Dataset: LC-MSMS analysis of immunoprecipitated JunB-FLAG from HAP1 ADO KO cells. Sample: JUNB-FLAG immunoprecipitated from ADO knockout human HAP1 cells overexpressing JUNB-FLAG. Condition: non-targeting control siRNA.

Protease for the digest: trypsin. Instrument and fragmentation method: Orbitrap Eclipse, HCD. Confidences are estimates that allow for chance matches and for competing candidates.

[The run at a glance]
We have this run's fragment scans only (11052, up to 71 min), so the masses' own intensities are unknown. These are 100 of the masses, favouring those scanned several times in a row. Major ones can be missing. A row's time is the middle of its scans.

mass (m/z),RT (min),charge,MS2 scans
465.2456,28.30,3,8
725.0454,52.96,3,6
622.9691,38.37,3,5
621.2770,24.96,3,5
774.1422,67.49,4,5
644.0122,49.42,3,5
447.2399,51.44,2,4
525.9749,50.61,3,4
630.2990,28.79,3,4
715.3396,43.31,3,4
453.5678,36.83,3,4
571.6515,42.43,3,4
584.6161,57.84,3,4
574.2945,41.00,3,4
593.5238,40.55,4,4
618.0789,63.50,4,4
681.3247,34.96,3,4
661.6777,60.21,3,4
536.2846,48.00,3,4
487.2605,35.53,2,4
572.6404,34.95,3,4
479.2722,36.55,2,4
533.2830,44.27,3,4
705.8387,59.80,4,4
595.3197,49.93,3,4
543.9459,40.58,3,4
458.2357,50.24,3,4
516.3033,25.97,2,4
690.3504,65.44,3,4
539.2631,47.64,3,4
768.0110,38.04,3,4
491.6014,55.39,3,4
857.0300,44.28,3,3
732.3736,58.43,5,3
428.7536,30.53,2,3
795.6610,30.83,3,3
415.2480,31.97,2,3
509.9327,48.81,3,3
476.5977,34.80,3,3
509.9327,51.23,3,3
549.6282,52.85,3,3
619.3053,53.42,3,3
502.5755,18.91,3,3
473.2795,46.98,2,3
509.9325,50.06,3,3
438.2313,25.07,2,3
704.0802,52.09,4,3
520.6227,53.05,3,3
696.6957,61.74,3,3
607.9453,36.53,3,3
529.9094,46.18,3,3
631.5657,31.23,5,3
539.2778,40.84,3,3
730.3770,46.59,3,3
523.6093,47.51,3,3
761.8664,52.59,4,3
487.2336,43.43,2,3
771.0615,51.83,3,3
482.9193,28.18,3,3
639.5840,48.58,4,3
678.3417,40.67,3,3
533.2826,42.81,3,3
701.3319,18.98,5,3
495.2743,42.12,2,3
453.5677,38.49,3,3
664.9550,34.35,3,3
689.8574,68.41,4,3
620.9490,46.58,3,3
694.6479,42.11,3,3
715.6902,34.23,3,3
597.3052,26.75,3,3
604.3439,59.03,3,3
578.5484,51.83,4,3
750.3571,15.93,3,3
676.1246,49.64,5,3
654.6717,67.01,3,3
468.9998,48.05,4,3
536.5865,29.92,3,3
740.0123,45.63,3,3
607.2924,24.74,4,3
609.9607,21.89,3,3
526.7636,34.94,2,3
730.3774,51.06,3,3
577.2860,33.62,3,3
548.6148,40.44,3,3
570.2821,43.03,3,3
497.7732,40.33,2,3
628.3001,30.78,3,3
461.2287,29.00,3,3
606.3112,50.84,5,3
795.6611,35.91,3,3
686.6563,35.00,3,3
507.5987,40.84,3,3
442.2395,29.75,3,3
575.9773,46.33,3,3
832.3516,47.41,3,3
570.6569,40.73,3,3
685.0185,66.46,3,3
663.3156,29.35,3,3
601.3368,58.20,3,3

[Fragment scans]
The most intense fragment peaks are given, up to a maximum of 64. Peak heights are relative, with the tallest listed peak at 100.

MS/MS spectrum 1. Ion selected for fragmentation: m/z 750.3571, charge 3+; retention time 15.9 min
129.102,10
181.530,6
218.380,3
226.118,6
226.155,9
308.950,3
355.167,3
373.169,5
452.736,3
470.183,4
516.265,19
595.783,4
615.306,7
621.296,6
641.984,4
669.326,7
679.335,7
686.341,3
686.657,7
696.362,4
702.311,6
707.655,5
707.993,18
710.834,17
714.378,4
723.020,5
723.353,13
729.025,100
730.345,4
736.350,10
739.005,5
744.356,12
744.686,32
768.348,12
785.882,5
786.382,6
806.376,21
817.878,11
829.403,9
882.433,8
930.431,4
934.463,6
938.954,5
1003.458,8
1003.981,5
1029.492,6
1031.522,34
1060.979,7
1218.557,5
Candidate sequences:
- KDENKVDGM[+15.9949]NAPKGQTGNSSR | 99%
Labelled peaks:
129.102,10 <?>
181.530,6 <?>
218.380,3 <?>
226.118,6 <b2-H2O>
226.155,9 <int PK>
308.950,3 <?>
355.167,3 <b3-H2O>
373.169,5 <b3>
452.736,3 <?>
470.183,4 <b4-NH3>
516.265,19 <y10^2>
595.783,4 <?>
615.306,7 <b5>
621.296,6 <y6>
641.984,4 <?>
669.326,7 <?>
679.335,7 <?>
686.341,3 <?>
686.657,7 <?>
696.362,4 <b6-H2O>
702.311,6 <y14-NH3^2>
707.655,5 <y20^3>
707.993,18 <?>
710.834,17 <y14^2>
714.378,4 <b6>
723.020,5 <?>
723.353,13 <?>
729.025,100 <parent-CH4SO^3>
730.345,4 <?>
736.350,10 <y15-CH4SO^2>
739.005,5 <?>
744.356,12 <parent-H2O^3>
744.686,32 <parent-NH3^3>
768.348,12 <y15^2>
785.882,5 <y16-CH4SO^2>
786.382,6 <y16-CH4SO^2 13C>
806.376,21 <y8>
817.878,11 <y16^2>
829.403,9 <b7>
882.433,8 <?>
930.431,4 <y18-NH3^2>
934.463,6 <y9>
938.954,5 <y18^2>
1003.458,8 <y19^2>
1003.981,5 <?>
1029.492,6 <?>
1031.522,34 <y10>
1060.979,7 <y20^2>
1218.557,5 <b11>

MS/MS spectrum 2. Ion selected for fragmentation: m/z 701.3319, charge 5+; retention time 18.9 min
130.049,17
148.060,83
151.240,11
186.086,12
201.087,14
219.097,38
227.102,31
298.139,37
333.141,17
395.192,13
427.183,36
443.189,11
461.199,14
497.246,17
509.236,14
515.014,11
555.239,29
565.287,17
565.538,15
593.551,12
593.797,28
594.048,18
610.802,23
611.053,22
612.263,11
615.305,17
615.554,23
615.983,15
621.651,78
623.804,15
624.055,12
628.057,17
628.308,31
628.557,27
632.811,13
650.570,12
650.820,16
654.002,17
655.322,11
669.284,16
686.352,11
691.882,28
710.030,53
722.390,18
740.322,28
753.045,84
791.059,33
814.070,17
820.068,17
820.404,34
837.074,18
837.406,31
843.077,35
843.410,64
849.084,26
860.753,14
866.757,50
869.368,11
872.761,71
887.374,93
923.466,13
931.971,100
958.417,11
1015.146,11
Candidate sequences:
- RPENPKPQDGKETKAADPPAENSSAPEAEQGGAE | 90%
Labelled peaks:
130.049,17 <y1-H2O>
148.060,83 <y1>
151.240,11 <?>
186.086,12 <int QG>
201.087,14 <y2-H2O>
219.097,38 <y2>
227.102,31 <int PE>
298.139,37 <int PAE>
333.141,17 <y4>
395.192,13 <int PPAE>
427.183,36 <int PEAE>
443.189,11 <y5-H2O>
461.199,14 <y5>
497.246,17 <b4>
509.236,14 <int PPAEN>
515.014,11 <?>
555.239,29 <int PEAEQ>
565.287,17 <?>
565.538,15 <?>
593.551,12 <?>
593.797,28 <?>
594.048,18 <?>
610.802,23 <?>
611.053,22 <?>
612.263,11 <int PEAEQG>
615.305,17 <?>
615.554,23 <?>
615.983,15 <?>
621.651,78 <b17^3>
623.804,15 <?>
624.055,12 <?>
628.057,17 <?>
628.308,31 <?>
628.557,27 <?>
632.811,13 <?>
650.570,12 <?>
650.820,16 <?>
654.002,17 <b18^3>
655.322,11 <?>
669.284,16 <?>
686.352,11 <b19^3>
691.882,28 <?>
710.030,53 <b20^3>
722.390,18 <b6>
740.322,28 <?>
753.045,84 <b21^3>
791.059,33 <b22^3>
814.070,17 <?>
820.068,17 <b23^3>
820.404,34 <b23^3 13C>
837.074,18 <?>
837.406,31 <?>
843.077,35 <?>
843.410,64 <?>
849.084,26 <b24^3>
860.753,14 <?>
866.757,50 <?>
869.368,11 <y9-H2O>
872.761,71 <b25^3>
887.374,93 <y9>
923.466,13 <b17-NH3^2>
931.971,100 <b17^2>
958.417,11 <y10>
1015.146,11 <?>

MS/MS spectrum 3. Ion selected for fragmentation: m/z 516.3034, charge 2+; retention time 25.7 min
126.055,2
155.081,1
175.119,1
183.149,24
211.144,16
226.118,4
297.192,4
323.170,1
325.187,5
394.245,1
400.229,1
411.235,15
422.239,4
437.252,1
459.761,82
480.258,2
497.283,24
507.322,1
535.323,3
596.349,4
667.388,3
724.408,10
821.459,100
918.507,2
Candidate sequences:
- LPPGAVPPGAR | 99%
Labelled peaks:
126.055,2 <?>
155.081,1 <int PG>
175.119,1 <y1>
183.149,24 <a2>
211.144,16 <b2>
226.118,4 <int PGA>
297.192,4 <?>
323.170,1 <int PPGA>
325.187,5 <int PGAV>
394.245,1 <?>
400.229,1 <y4>
411.235,15 <y9^2>
422.239,4 <int PPGAV>
437.252,1 <?>
459.761,82 <y10^2>
480.258,2 <y5-NH3>
497.283,24 <y5>
507.322,1 <?>
535.323,3 <b6>
596.349,4 <y6>
667.388,3 <y7>
724.408,10 <y8>
821.459,100 <y9>
918.507,2 <y10>

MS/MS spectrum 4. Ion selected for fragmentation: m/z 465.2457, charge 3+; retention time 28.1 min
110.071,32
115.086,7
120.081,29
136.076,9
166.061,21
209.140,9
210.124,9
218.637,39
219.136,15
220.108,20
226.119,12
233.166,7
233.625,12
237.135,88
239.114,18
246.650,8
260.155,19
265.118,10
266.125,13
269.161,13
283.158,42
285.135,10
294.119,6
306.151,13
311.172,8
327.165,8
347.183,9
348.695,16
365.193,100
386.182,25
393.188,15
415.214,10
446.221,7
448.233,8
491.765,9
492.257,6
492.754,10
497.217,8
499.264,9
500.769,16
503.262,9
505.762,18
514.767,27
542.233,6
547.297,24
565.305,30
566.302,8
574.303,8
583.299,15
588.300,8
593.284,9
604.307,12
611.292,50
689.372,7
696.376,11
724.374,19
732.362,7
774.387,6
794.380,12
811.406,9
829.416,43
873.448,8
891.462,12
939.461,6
Candidate sequences:
- VHQVTPQTHFIS | 99%
Labelled peaks:
110.071,32 <imm H>
115.086,7 <?>
120.081,29 <imm F>
136.076,9 <?>
166.061,21 <?>
209.140,9 <a2>
210.124,9 <?>
218.637,39 <?>
219.136,15 <y2>
220.108,20 <?>
226.119,12 <int PQ>
233.166,7 <?>
233.625,12 <?>
237.135,88 <b2>
239.114,18 <int TH>
246.650,8 <?>
260.155,19 <?>
265.118,10 <?>
266.125,13 <int HQ>
269.161,13 <?>
283.158,42 <b5^2>
285.135,10 <int HF>
294.119,6 <?>
306.151,13 <?>
311.172,8 <?>
327.165,8 <int TPQ>
347.183,9 <b3-H2O>
348.695,16 <?>
365.193,100 <b3>
386.182,25 <int THF>
393.188,15 <?>
415.214,10 <y7^2>
446.221,7 <?>
448.233,8 <?>
491.765,9 <?>
492.257,6 <?>
492.754,10 <?>
497.217,8 <?>
499.264,9 <int THFI>
500.769,16 <?>
503.262,9 <y4>
505.762,18 <b9-H2O^2>
514.767,27 <b9^2>
542.233,6 <?>
547.297,24 <b5-H2O>
565.305,30 <b5>
566.302,8 <?>
574.303,8 <?>
583.299,15 <?>
588.300,8 <b10^2>
593.284,9 <?>
604.307,12 <y5>
611.292,50 <int PQTHF>
689.372,7 <?>
696.376,11 <?>
724.374,19 <int PQTHFI>
732.362,7 <y6>
774.387,6 <?>
794.380,12 <?>
811.406,9 <y7-H2O>
829.416,43 <y7>
873.448,8 <b8-H2O>
891.462,12 <b8>
939.461,6 <?>

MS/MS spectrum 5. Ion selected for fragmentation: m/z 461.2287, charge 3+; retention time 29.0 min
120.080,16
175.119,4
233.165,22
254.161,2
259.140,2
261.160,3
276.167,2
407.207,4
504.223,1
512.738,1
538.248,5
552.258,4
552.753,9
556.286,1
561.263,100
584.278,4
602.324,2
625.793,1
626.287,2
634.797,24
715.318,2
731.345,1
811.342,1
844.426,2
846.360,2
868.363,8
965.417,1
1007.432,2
Candidate sequences:
- IFPRGSGEMMTR | 99%
Labelled peaks:
120.080,16 <imm F>
175.119,4 <y1>
233.165,22 <a2>
254.161,2 <int PR>
259.140,2 <y2-NH3>
261.160,3 <b2>
276.167,2 <y2>
407.207,4 <y3>
504.223,1 <y9-NH3^2>
512.738,1 <y9^2>
538.248,5 <y4>
552.258,4 <y10-H2O^2>
552.753,9 <y10-NH3^2>
556.286,1 <?>
561.263,100 <y10^2>
584.278,4 <int PRGSGE>
602.324,2 <?>
625.793,1 <y11-H2O^2>
626.287,2 <y11-NH3^2>
634.797,24 <y11^2>
715.318,2 <?>
731.345,1 <?>
811.342,1 <y7>
844.426,2 <b8>
846.360,2 <?>
868.363,8 <y8>
965.417,1 <?>
1007.432,2 <y9-NH3>

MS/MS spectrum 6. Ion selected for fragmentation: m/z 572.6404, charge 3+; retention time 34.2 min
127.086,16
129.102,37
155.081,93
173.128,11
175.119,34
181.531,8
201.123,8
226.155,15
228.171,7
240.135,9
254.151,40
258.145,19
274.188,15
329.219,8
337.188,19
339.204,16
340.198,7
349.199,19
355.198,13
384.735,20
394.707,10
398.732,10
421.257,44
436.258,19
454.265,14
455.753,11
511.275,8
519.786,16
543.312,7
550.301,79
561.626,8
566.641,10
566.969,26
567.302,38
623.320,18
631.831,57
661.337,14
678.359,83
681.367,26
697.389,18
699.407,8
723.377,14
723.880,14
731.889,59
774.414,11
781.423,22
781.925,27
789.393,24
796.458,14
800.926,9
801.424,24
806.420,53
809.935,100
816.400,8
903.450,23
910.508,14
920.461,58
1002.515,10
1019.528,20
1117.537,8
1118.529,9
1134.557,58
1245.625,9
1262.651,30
Candidate sequences:
- PGVTVKDVNQQEFVR | 99%
Labelled peaks:
127.086,16 <a2>
129.102,37 <?>
155.081,93 <b2>
173.128,11 <int VT-CO>
175.119,34 <y1>
181.531,8 <?>
201.123,8 <int VT>
226.155,15 <a3>
228.171,7 <int VK>
240.135,9 <int GVT-H2O>
254.151,40 <b3>
258.145,19 <int GVT>
274.188,15 <y2>
329.219,8 <int TVK>
337.188,19 <b4-H2O>
339.204,16 <?>
340.198,7 <?>
349.199,19 <b7^2>
355.198,13 <b4>
384.735,20 <?>
394.707,10 <y6-H2O^2>
398.732,10 <b8^2>
421.257,44 <y3>
436.258,19 <b5-H2O>
454.265,14 <b5>
455.753,11 <b9^2>
511.275,8 <b10-NH3^2>
519.786,16 <b10^2>
543.312,7 <?>
550.301,79 <y4>
561.626,8 <?>
566.641,10 <parent-H2O^3>
566.969,26 <parent-NH3^3>
567.302,38 <parent-NH3^3 13C>
623.320,18 <y10-NH3^2>
631.831,57 <y10^2>
661.337,14 <y5-NH3>
678.359,83 <y5>
681.367,26 <y11^2>
697.389,18 <b7>
699.407,8 <?>
723.377,14 <y12-NH3^2>
723.880,14 <y12-NH3^2 13C>
731.889,59 <y12^2>
774.414,11 <?>
781.423,22 <y13^2>
781.925,27 <y13^2 13C>
789.393,24 <y6-NH3>
796.458,14 <b8>
800.926,9 <y14-H2O^2>
801.424,24 <y14-NH3^2>
806.420,53 <y6>
809.935,100 <y14^2>
816.400,8 <?>
903.450,23 <?>
910.508,14 <b9>
920.461,58 <y7>
1002.515,10 <?>
1019.528,20 <y8>
1117.537,8 <y9-NH3>
1118.529,9 <?>
1134.557,58 <y9>
1245.625,9 <y10-NH3>
1262.651,30 <y10>

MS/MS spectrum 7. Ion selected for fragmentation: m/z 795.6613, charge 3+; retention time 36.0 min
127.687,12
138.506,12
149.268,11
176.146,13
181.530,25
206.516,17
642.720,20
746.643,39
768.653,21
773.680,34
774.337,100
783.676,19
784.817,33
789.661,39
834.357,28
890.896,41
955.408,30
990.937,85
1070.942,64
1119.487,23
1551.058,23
Candidate sequences:
- M[+15.9949]PC[+57.0215]AELVREPGC[+57.0215]GC[+57.0215]C[+57.0215]SVC[+57.0215]AR | 90%
Labelled peaks:
127.687,12 <?>
138.506,12 <?>
149.268,11 <?>
176.146,13 <?>
181.530,25 <?>
206.516,17 <?>
642.720,20 <?>
746.643,39 <?>
768.653,21 <?>
773.680,34 <?>
774.337,100 <parent-CH4SO^3>
783.676,19 <?>
784.817,33 <y13^2>
789.661,39 <parent-H2O^3>
834.357,28 <y14^2>
890.896,41 <y15^2>
955.408,30 <y16^2>
990.937,85 <y17^2>
1070.942,64 <y18^2>
1119.487,23 <y19^2>
1551.058,23 <?>

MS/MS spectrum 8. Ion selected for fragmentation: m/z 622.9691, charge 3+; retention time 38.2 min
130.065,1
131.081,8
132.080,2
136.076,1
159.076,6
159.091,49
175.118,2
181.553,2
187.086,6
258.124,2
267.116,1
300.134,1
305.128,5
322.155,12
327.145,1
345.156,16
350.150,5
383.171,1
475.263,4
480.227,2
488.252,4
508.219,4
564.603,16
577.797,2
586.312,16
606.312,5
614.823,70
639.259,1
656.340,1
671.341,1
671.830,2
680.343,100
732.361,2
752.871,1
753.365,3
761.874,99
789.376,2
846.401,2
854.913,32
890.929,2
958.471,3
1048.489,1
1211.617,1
Candidate sequences:
- SAWYMGPVSRQEAQTR | 99%
Labelled peaks:
130.065,1 <?>
131.081,8 <a2>
132.080,2 <?>
136.076,1 <imm Y>
159.076,6 <b2>
159.091,49 <imm W>
175.118,2 <y1>
181.553,2 <?>
187.086,6 <?>
258.124,2 <int AW>
267.116,1 <?>
300.134,1 <?>
305.128,5 <?>
322.155,12 <int WY-CO>
327.145,1 <b3-H2O>
345.156,16 <b3>
350.150,5 <int WY>
383.171,1 <?>
475.263,4 <y4>
480.227,2 <a4>
488.252,4 <y8^2>
508.219,4 <b4>
564.603,16 <?>
577.797,2 <y10-NH3^2>
586.312,16 <y10^2>
606.312,5 <y11-NH3^2>
614.823,70 <y11^2>
639.259,1 <b5>
656.340,1 <?>
671.341,1 <y12-H2O^2>
671.830,2 <y12-NH3^2>
680.343,100 <y12^2>
732.361,2 <y6>
752.871,1 <y13-H2O^2>
753.365,3 <y13-NH3^2>
761.874,99 <y13^2>
789.376,2 <?>
846.401,2 <y14-NH3^2>
854.913,32 <y14^2>
890.929,2 <?>
958.471,3 <y8-NH3>
1048.489,1 <?>
1211.617,1 <y11-NH3>

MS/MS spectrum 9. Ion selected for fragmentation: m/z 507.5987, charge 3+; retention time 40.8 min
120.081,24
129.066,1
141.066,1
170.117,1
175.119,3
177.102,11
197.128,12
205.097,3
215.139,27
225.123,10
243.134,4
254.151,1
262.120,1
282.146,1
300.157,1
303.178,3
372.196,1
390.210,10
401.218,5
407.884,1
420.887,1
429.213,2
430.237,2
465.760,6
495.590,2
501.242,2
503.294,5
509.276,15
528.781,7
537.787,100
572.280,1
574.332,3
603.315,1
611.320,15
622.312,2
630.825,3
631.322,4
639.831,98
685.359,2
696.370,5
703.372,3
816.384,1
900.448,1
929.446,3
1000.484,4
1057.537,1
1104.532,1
Candidate sequences:
- ELGFGSAREALSGAR | 99%
Labelled peaks:
120.081,24 <imm F>
129.066,1 <int GA>
141.066,1 <?>
170.117,1 <?>
175.119,3 <y1>
177.102,11 <int GF-CO>
197.128,12 <?>
205.097,3 <int GF>
215.139,27 <a2>
225.123,10 <b2-H2O>
243.134,4 <b2>
254.151,1 <?>
262.120,1 <int GFG>
282.146,1 <b3-H2O>
300.157,1 <b3>
303.178,3 <y3>
372.196,1 <y4-H2O>
390.210,10 <y4>
401.218,5 <?>
407.884,1 <y12^3>
420.887,1 <?>
429.213,2 <b4-H2O>
430.237,2 <y8^2>
465.760,6 <y9^2>
495.590,2 <?>
501.242,2 <b10-NH3^2>
503.294,5 <y5>
509.276,15 <y10^2>
528.781,7 <y11-H2O^2>
537.787,100 <y11^2>
572.280,1 <?>
574.332,3 <y6>
603.315,1 <?>
611.320,15 <y12^2>
622.312,2 <?>
630.825,3 <y13-H2O^2>
631.322,4 <y13-NH3^2>
639.831,98 <y13^2>
685.359,2 <y7-H2O>
696.370,5 <y14^2>
703.372,3 <y7>
816.384,1 <?>
900.448,1 <?>
929.446,3 <b9-H2O>
1000.484,4 <b10-H2O>
1057.537,1 <y11-NH3>
1104.532,1 <?>

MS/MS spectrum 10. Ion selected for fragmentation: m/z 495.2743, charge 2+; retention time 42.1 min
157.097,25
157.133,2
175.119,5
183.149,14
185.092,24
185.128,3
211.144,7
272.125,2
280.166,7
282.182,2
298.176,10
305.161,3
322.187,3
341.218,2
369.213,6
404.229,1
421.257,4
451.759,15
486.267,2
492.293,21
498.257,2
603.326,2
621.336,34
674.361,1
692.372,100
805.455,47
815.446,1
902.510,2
Candidate sequences:
- SPIAEAVFR | 99%
Labelled peaks:
157.097,25 <a2>
157.133,2 <int IA-CO>
175.119,5 <y1>
183.149,14 <int PI-CO>
185.092,24 <b2>
185.128,3 <int IA>
211.144,7 <int PI>
272.125,2 <int AEA>
280.166,7 <b3-H2O>
282.182,2 <int PIA>
298.176,10 <b3>
305.161,3 <y2-NH3>
322.187,3 <y2>
341.218,2 <a4>
369.213,6 <b4>
404.229,1 <y3-NH3>
421.257,4 <y3>
451.759,15 <y8^2>
486.267,2 <parent-H2O^2>
492.293,21 <y4>
498.257,2 <b5>
603.326,2 <y5-H2O>
621.336,34 <y5>
674.361,1 <y6-H2O>
692.372,100 <y6>
805.455,47 <y7>
815.446,1 <?>
902.510,2 <y8>

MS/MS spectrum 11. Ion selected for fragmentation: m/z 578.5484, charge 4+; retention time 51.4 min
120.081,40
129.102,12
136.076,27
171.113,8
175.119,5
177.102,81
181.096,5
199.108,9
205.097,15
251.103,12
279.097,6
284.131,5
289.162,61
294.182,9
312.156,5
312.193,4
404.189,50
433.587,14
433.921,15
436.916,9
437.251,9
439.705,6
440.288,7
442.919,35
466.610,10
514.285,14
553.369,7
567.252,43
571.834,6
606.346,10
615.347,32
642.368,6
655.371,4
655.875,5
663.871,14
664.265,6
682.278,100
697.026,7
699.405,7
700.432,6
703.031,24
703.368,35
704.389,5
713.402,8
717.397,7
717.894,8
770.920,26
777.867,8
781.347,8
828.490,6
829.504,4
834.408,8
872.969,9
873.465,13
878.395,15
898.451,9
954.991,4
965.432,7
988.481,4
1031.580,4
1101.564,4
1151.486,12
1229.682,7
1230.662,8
Candidate sequences:
- GFPTIKIFQKGESPVDYDGGR | 99%
Labelled peaks:
120.081,40 <imm F>
129.102,12 <?>
136.076,27 <imm Y>
171.113,8 <int PT-CO>
175.119,5 <y1>
177.102,81 <a2>
181.096,5 <int PT-H2O>
199.108,9 <int PT>
205.097,15 <b2>
251.103,12 <int DY-CO>
279.097,6 <int DY>
284.131,5 <y5^2>
289.162,61 <y3>
294.182,9 <int PTI-H2O>
312.156,5 <int PVD>
312.193,4 <int PTI>
404.189,50 <y4>
433.587,14 <?>
433.921,15 <?>
436.916,9 <?>
437.251,9 <?>
439.705,6 <y8^2>
440.288,7 <int PTIK>
442.919,35 <?>
466.610,10 <?>
514.285,14 <?>
553.369,7 <int PTIKI>
567.252,43 <y5>
571.834,6 <b10-H2O^2>
606.346,10 <?>
615.347,32 <?>
642.368,6 <?>
655.371,4 <?>
655.875,5 <?>
663.871,14 <?>
664.265,6 <y6-H2O>
682.278,100 <y6>
697.026,7 <?>
699.405,7 <?>
700.432,6 <?>
703.031,24 <y19^3>
703.368,35 <y19^3 13C>
704.389,5 <?>
713.402,8 <?>
717.397,7 <b13^2>
717.894,8 <b13^2 13C>
770.920,26 <?>
777.867,8 <y14^2>
781.347,8 <y7>
828.490,6 <?>
829.504,4 <?>
834.408,8 <y15^2>
872.969,9 <b16^2>
873.465,13 <b16^2 13C>
878.395,15 <y8>
898.451,9 <y16^2>
954.991,4 <y17^2>
965.432,7 <y9>
988.481,4 <?>
1031.580,4 <?>
1101.564,4 <?>
1151.486,12 <y11>
1229.682,7 <?>
1230.662,8 <?>

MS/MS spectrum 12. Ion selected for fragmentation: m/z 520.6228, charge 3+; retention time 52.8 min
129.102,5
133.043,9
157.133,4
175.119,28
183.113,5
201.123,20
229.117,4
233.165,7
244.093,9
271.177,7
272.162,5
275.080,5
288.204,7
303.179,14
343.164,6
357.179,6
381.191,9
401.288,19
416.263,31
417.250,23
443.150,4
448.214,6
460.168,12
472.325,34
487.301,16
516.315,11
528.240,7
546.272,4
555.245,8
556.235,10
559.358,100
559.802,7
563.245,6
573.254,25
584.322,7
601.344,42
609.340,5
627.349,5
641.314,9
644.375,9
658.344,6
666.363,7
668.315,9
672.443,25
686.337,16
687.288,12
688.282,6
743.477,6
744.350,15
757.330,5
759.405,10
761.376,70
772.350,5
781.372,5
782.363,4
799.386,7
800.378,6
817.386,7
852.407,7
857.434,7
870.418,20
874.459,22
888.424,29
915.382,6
Candidate sequences:
- LFGHSSTSALSAILR | 99%
Labelled peaks:
129.102,5 <?>
133.043,9 <?>
157.133,4 <?>
175.119,28 <y1>
183.113,5 <?>
201.123,20 <?>
229.117,4 <?>
233.165,7 <a2>
244.093,9 <?>
271.177,7 <y2-NH3>
272.162,5 <int SAL>
275.080,5 <?>
288.204,7 <y2>
303.179,14 <?>
343.164,6 <?>
357.179,6 <?>
381.191,9 <?>
401.288,19 <y3>
416.263,31 <?>
417.250,23 <?>
443.150,4 <?>
448.214,6 <?>
460.168,12 <?>
472.325,34 <y4>
487.301,16 <?>
516.315,11 <?>
528.240,7 <?>
546.272,4 <?>
555.245,8 <?>
556.235,10 <?>
559.358,100 <y5>
559.802,7 <?>
563.245,6 <?>
573.254,25 <?>
584.322,7 <?>
601.344,42 <?>
609.340,5 <?>
627.349,5 <?>
641.314,9 <?>
644.375,9 <?>
658.344,6 <?>
666.363,7 <?>
668.315,9 <?>
672.443,25 <y6>
686.337,16 <?>
687.288,12 <?>
688.282,6 <?>
743.477,6 <y7>
744.350,15 <?>
757.330,5 <?>
759.405,10 <?>
761.376,70 <?>
772.350,5 <?>
781.372,5 <?>
782.363,4 <?>
799.386,7 <?>
800.378,6 <?>
817.386,7 <b8>
852.407,7 <?>
857.434,7 <?>
870.418,20 <b9-H2O>
874.459,22 <?>
888.424,29 <b9>
915.382,6 <?>

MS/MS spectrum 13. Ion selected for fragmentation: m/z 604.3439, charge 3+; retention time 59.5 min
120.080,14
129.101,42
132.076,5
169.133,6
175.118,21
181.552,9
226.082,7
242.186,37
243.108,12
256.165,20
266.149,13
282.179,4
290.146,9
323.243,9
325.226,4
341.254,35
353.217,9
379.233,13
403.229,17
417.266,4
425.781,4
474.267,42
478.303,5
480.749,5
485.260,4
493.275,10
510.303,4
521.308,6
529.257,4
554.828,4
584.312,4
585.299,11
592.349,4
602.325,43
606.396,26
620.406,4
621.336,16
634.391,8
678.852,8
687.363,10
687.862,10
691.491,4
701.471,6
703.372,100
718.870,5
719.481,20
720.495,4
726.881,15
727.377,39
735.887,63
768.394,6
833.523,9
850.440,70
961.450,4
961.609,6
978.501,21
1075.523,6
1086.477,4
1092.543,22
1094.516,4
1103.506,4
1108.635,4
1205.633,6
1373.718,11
Candidate sequences:
- LKVPPAINQFTQALDR | 99%
Labelled peaks:
120.080,14 <imm F>
129.101,42 <?>
132.076,5 <?>
169.133,6 <?>
175.118,21 <y1>
181.552,9 <?>
226.082,7 <?>
242.186,37 <b2>
243.108,12 <int NQ>
256.165,20 <?>
266.149,13 <int PPA>
282.179,4 <int PAI>
290.146,9 <y2>
323.243,9 <b3-H2O>
325.226,4 <?>
341.254,35 <b3>
353.217,9 <?>
379.233,13 <int PPAI>
403.229,17 <y3>
417.266,4 <b8^2>
425.781,4 <?>
474.267,42 <y4>
478.303,5 <?>
480.749,5 <y8-H2O^2>
485.260,4 <?>
493.275,10 <int PPAIN>
510.303,4 <?>
521.308,6 <?>
529.257,4 <?>
554.828,4 <b10^2>
584.312,4 <y5-H2O>
585.299,11 <y5-NH3>
592.349,4 <?>
602.325,43 <y5>
606.396,26 <b6>
620.406,4 <?>
621.336,16 <int PPAINQ>
634.391,8 <?>
678.852,8 <y12-NH3^2>
687.363,10 <y12^2>
687.862,10 <y12^2 13C>
691.491,4 <?>
701.471,6 <b7-H2O>
703.372,100 <y6>
718.870,5 <?>
719.481,20 <b7>
720.495,4 <?>
726.881,15 <y13-H2O^2>
727.377,39 <y13-NH3^2>
735.887,63 <y13^2>
768.394,6 <?>
833.523,9 <b8>
850.440,70 <y7>
961.450,4 <?>
961.609,6 <?>
978.501,21 <y8>
1075.523,6 <y9-NH3>
1086.477,4 <?>
1092.543,22 <y9>
1094.516,4 <?>
1103.506,4 <?>
1108.635,4 <?>
1205.633,6 <y10>
1373.718,11 <y12>

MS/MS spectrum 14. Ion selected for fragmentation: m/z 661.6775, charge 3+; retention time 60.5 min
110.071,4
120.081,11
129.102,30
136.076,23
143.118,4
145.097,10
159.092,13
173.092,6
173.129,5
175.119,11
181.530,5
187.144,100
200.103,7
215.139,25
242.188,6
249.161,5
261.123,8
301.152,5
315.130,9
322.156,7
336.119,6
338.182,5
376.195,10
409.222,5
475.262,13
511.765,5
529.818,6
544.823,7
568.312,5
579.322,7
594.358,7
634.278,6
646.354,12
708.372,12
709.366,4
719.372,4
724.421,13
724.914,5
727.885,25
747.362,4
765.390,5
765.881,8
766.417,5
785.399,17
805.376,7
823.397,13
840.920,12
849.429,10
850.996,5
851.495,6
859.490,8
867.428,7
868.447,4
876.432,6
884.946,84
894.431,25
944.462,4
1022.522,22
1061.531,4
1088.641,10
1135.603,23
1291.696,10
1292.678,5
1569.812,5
Candidate sequences:
- TIAQDYGVLKADEGISFR | 99%
Labelled peaks:
110.071,4 <?>
120.081,11 <imm F>
129.102,30 <?>
136.076,23 <imm Y>
143.118,4 <?>
145.097,10 <?>
159.092,13 <?>
173.092,6 <?>
173.129,5 <?>
175.119,11 <y1>
181.530,5 <?>
187.144,100 <a2>
200.103,7 <int AQ>
215.139,25 <b2>
242.188,6 <int LK>
249.161,5 <?>
261.123,8 <?>
301.152,5 <?>
315.130,9 <int AQD>
322.156,7 <?>
336.119,6 <int DYG>
338.182,5 <?>
376.195,10 <?>
409.222,5 <y3>
475.262,13 <?>
511.765,5 <y9^2>
529.818,6 <?>
544.823,7 <?>
568.312,5 <y10^2>
579.322,7 <y5>
594.358,7 <?>
634.278,6 <?>
646.354,12 <y12^2>
708.372,12 <y6>
709.366,4 <?>
719.372,4 <y13-NH3^2>
724.421,13 <?>
724.914,5 <?>
727.885,25 <y13^2>
747.362,4 <?>
765.390,5 <?>
765.881,8 <?>
766.417,5 <?>
785.399,17 <y14^2>
805.376,7 <y7-H2O>
823.397,13 <y7>
840.920,12 <y15-NH3^2>
849.429,10 <y15^2>
850.996,5 <?>
851.495,6 <?>
859.490,8 <?>
867.428,7 <?>
868.447,4 <?>
876.432,6 <y8-H2O>
884.946,84 <y16^2>
894.431,25 <y8>
944.462,4 <b9-NH3>
1022.522,22 <y9>
1061.531,4 <?>
1088.641,10 <?>
1135.603,23 <y10>
1291.696,10 <y12>
1292.678,5 <?>
1569.812,5 <y14>

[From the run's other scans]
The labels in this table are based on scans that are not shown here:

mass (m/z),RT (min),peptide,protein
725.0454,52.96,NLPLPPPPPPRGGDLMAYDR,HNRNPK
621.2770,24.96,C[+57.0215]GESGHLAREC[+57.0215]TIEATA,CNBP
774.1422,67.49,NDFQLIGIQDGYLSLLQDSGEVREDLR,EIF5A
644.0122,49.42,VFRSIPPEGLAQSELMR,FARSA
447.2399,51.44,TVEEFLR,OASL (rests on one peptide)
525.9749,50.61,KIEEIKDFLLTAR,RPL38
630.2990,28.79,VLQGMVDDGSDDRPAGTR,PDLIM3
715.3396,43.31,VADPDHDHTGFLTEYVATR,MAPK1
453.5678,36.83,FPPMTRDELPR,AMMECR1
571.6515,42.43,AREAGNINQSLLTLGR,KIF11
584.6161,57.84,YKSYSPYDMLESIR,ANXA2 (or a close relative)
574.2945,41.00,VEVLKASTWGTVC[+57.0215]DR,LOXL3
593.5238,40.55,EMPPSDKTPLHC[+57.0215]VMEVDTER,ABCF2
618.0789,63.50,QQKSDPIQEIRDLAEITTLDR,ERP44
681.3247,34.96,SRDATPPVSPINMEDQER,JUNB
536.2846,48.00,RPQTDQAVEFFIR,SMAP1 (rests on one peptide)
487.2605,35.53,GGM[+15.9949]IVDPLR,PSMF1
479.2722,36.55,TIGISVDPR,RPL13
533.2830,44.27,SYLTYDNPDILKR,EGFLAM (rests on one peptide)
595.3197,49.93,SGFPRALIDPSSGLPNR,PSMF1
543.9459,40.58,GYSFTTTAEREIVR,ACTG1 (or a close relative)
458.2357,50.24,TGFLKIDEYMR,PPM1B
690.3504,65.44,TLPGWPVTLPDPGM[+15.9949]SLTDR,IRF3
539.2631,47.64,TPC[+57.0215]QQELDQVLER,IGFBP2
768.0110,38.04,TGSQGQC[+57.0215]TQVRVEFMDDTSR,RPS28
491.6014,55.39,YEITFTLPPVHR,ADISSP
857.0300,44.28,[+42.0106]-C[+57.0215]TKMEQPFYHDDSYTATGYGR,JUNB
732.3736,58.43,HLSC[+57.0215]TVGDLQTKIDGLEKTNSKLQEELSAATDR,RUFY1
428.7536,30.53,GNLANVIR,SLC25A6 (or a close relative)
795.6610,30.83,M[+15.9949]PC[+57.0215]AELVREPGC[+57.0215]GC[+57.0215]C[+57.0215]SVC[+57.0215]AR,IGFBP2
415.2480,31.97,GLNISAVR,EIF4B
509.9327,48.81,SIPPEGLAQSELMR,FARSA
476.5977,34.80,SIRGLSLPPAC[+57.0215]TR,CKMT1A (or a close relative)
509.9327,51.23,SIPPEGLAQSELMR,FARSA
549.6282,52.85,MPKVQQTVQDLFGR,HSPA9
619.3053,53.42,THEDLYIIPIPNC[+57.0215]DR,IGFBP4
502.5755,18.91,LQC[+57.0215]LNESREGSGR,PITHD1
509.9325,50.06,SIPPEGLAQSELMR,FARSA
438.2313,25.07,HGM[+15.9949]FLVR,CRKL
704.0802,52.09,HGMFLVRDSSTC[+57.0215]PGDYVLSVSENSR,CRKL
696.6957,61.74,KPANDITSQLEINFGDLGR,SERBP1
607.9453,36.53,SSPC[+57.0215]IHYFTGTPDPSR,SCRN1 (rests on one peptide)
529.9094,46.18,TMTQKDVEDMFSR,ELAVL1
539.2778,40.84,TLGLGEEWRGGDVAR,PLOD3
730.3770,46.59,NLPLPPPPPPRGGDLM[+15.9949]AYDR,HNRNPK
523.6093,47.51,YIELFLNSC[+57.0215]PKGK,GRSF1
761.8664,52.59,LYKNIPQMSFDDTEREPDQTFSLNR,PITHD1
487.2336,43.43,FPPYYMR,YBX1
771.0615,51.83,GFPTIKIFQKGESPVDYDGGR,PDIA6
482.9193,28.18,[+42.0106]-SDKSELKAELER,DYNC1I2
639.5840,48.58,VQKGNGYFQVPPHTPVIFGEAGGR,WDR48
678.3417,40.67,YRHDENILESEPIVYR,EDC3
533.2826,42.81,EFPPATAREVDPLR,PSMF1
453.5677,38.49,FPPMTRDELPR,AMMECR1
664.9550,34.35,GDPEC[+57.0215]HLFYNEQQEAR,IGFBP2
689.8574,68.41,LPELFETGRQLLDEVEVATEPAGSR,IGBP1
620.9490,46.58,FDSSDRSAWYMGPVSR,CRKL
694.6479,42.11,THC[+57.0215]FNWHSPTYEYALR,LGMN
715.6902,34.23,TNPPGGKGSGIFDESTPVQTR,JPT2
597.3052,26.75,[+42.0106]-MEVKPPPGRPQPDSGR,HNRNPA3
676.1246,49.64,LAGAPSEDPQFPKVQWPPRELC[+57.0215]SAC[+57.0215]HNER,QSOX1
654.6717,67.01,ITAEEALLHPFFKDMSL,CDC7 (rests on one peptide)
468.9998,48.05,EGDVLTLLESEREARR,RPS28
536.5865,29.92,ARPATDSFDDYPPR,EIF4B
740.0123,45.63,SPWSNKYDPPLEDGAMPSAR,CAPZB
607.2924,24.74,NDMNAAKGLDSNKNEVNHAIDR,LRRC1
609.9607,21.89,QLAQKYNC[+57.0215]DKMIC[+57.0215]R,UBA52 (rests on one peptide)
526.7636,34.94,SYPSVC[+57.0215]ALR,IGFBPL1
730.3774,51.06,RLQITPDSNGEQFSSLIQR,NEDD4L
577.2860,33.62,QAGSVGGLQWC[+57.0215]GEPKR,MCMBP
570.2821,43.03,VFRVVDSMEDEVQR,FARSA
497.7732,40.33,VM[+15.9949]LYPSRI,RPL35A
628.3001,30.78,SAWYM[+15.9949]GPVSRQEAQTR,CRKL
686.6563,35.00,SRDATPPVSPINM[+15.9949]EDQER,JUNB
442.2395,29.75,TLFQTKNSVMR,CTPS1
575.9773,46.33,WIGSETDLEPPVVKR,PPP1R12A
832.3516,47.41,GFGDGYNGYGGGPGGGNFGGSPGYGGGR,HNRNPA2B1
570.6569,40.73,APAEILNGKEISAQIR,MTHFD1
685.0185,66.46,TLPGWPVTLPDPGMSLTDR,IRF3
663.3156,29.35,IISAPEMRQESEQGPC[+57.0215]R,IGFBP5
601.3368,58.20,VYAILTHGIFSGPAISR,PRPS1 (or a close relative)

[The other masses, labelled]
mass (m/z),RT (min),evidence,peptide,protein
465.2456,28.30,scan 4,VHQVTPQTHFIS,PITHD1
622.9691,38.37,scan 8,SAWYMGPVSRQEAQTR,CRKL
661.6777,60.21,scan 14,TIAQDYGVLKADEGISFR,PRDX1
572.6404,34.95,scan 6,PGVTVKDVNQQEFVR,RPS19
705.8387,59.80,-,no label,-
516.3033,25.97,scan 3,LPPGAVPPGAR,PSMF1
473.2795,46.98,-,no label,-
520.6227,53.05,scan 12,LFGHSSTSALSAILR,HUWE1
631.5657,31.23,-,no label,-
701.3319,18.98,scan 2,RPENPKPQDGKETKAADPPAENSSAPEAEQGGAE,YBX1
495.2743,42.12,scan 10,SPIAEAVFR,ACP1
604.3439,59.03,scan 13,LKVPPAINQFTQALDR,RPL7A
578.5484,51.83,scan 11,GFPTIKIFQKGESPVDYDGGR,PDIA6
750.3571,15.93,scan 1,KDENKVDGM[+15.9949]NAPKGQTGNSSR,EIF4B
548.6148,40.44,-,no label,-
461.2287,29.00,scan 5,IFPRGSGEMMTR,OPA1
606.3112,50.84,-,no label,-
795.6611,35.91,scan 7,M[+15.9949]PC[+57.0215]AELVREPGC[+57.0215]GC[+57.0215]C[+57.0215]SVC[+57.0215]AR,IGFBP2
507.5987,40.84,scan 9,ELGFGSAREALSGAR,LOXL3

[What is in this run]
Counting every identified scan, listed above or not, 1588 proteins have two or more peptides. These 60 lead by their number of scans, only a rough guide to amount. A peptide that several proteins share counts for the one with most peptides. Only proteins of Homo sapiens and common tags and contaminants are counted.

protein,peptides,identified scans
"Probable non-functional immunoglobulin kappa variable 2D-24 (IGKV2D-24, A0A075B6R9)",4,133
"Insulin-like growth factor-binding protein 2 (IGFBP2, P18065)",18,93
"Heterogeneous nuclear ribonucleoprotein M (HNRNPM, P52272)",41,63
"Eukaryotic translation initiation factor 4B (EIF4B, P23588)",32,62
"Crk-like protein (CRKL, P46109)",17,58
"PITH domain-containing protein 1 (PITHD1, Q9GZP4)",17,51
"Desmoplakin (DSP, P15924)",41,44
"Transcription factor JunB (JUNB, P17275)",10,43
"Serine/arginine repetitive matrix protein 2 (SRRM2, Q9UQ35)",31,42
"Protein phosphatase 1B (PPM1B, O75688)",18,41
"Lysyl oxidase homolog 3 (LOXL3, P58215)",21,39
"RNA-binding protein 10 (RBM10, P98175)",20,34
"Filamin-A (FLNA, P21333)",21,31
"Y-box-binding protein 1 (YBX1, P67809)",10,30
"Phenylalanine--tRNA ligase alpha subunit (FARSA, Q9Y285)",10,29
"Proteasome inhibitor PI31 subunit (PSMF1, Q92530)",7,28
"Fatty acid synthase (FASN, P49327)",22,27
"CCHC-type zinc finger nucleic acid binding protein (CNBP, P62633)",8,27
"Creatine kinase U-type, mitochondrial (CKMT1A, P12532)",17,26
"Tyrosine-protein phosphatase non-receptor type 11 (PTPN11, Q06124)",17,26
"DNA replication licensing factor MCM3 (MCM3, P25205)",16,26
"Dynamin-like GTPase OPA1, mitochondrial (OPA1, O60313)",19,25
"CTP synthase 1 (CTPS1, P17812)",13,25
"Heterogeneous nuclear ribonucleoprotein K (HNRNPK, P61978)",10,25
"Sulfhydryl oxidase 1 (QSOX1, O00391)",10,25
"Endoplasmic reticulum resident protein 44 (ERP44, Q9BS26)",9,25
"Legumain (LGMN, Q99538)",10,24
"Macrophage migration inhibitory factor (MIF, P14174)",3,24
"SLAIN motif-containing protein 2 (SLAIN2, Q9P270)",18,23
"F-actin-capping protein subunit beta (CAPZB, P47756)",8,23
"Tubulin alpha-1B chain (TUBA1B, P68363) (or a close relative)",11,22
"Mitogen-activated protein kinase 1 (MAPK1, P28482)",9,22
"Peroxiredoxin-1 (PRDX1, Q06830)",7,22
"RNA-binding protein 6 (RBM6, P78332)",18,21
"ELAV-like protein 1 (ELAVL1, Q15717)",8,21
"Y-box-binding protein 3 (YBX3, P16989)",6,21
"Polypeptide N-acetylgalactosaminyltransferase 2 (GALNT2, Q10471)",15,20
"Heat shock cognate 71 kDa protein (HSPA8, P11142)",13,20
"Microtubule-associated protein 1B (MAP1B, P46821)",13,20
"Kinesin-like protein KIF11 (KIF11, P52732)",13,20
"Creatine kinase B-type (CKB, P12277)",9,20
"Small ribosomal subunit protein eS28 (RPS28, P62857)",9,20
"Spectrin beta chain, non-erythrocytic 1 (SPTBN1, Q01082)",19,19
"Spectrin alpha chain, non-erythrocytic 1 (SPTAN1, Q13813)",17,19
"ATPase family AAA domain-containing protein 3A (ATAD3A, Q9NVI7)",16,19
"C-1-tetrahydrofolate synthase, cytoplasmic (MTHFD1, P11586)",16,19
"Lamina-associated polypeptide 2, isoforms beta/gamma (TMPO, P42167)",15,19
"Polyadenylate-binding protein 1 (PABPC1, P11940)",11,19
"PDZ and LIM domain protein 3 (PDLIM3, Q53GG5)",10,19
"RNA-binding motif protein, X chromosome (RBMX, P38159)",10,19
"Small ribosomal subunit protein eS6 (RPS6, P62753)",8,19
"Small ribosomal subunit protein eS21 (RPS21, P63220)",7,19
"TIP41-like protein (TIPRL, O75663)",5,19
"Cytoskeleton-associated protein 4 (CKAP4, Q07065)",16,18
"Heterogeneous nuclear ribonucleoprotein F (HNRNPF, P52597)",16,18
"Far upstream element-binding protein 2 (KHSRP, Q92945)",15,18
"Progranulin (GRN, P28799)",15,18
"Heterogeneous nuclear ribonucleoprotein H (HNRNPH1, P31943)",12,18
"Interferon regulatory factor 3 (IRF3, Q14653)",11,18
"Small ribosomal subunit protein eS19 (RPS19, P39019)",7,18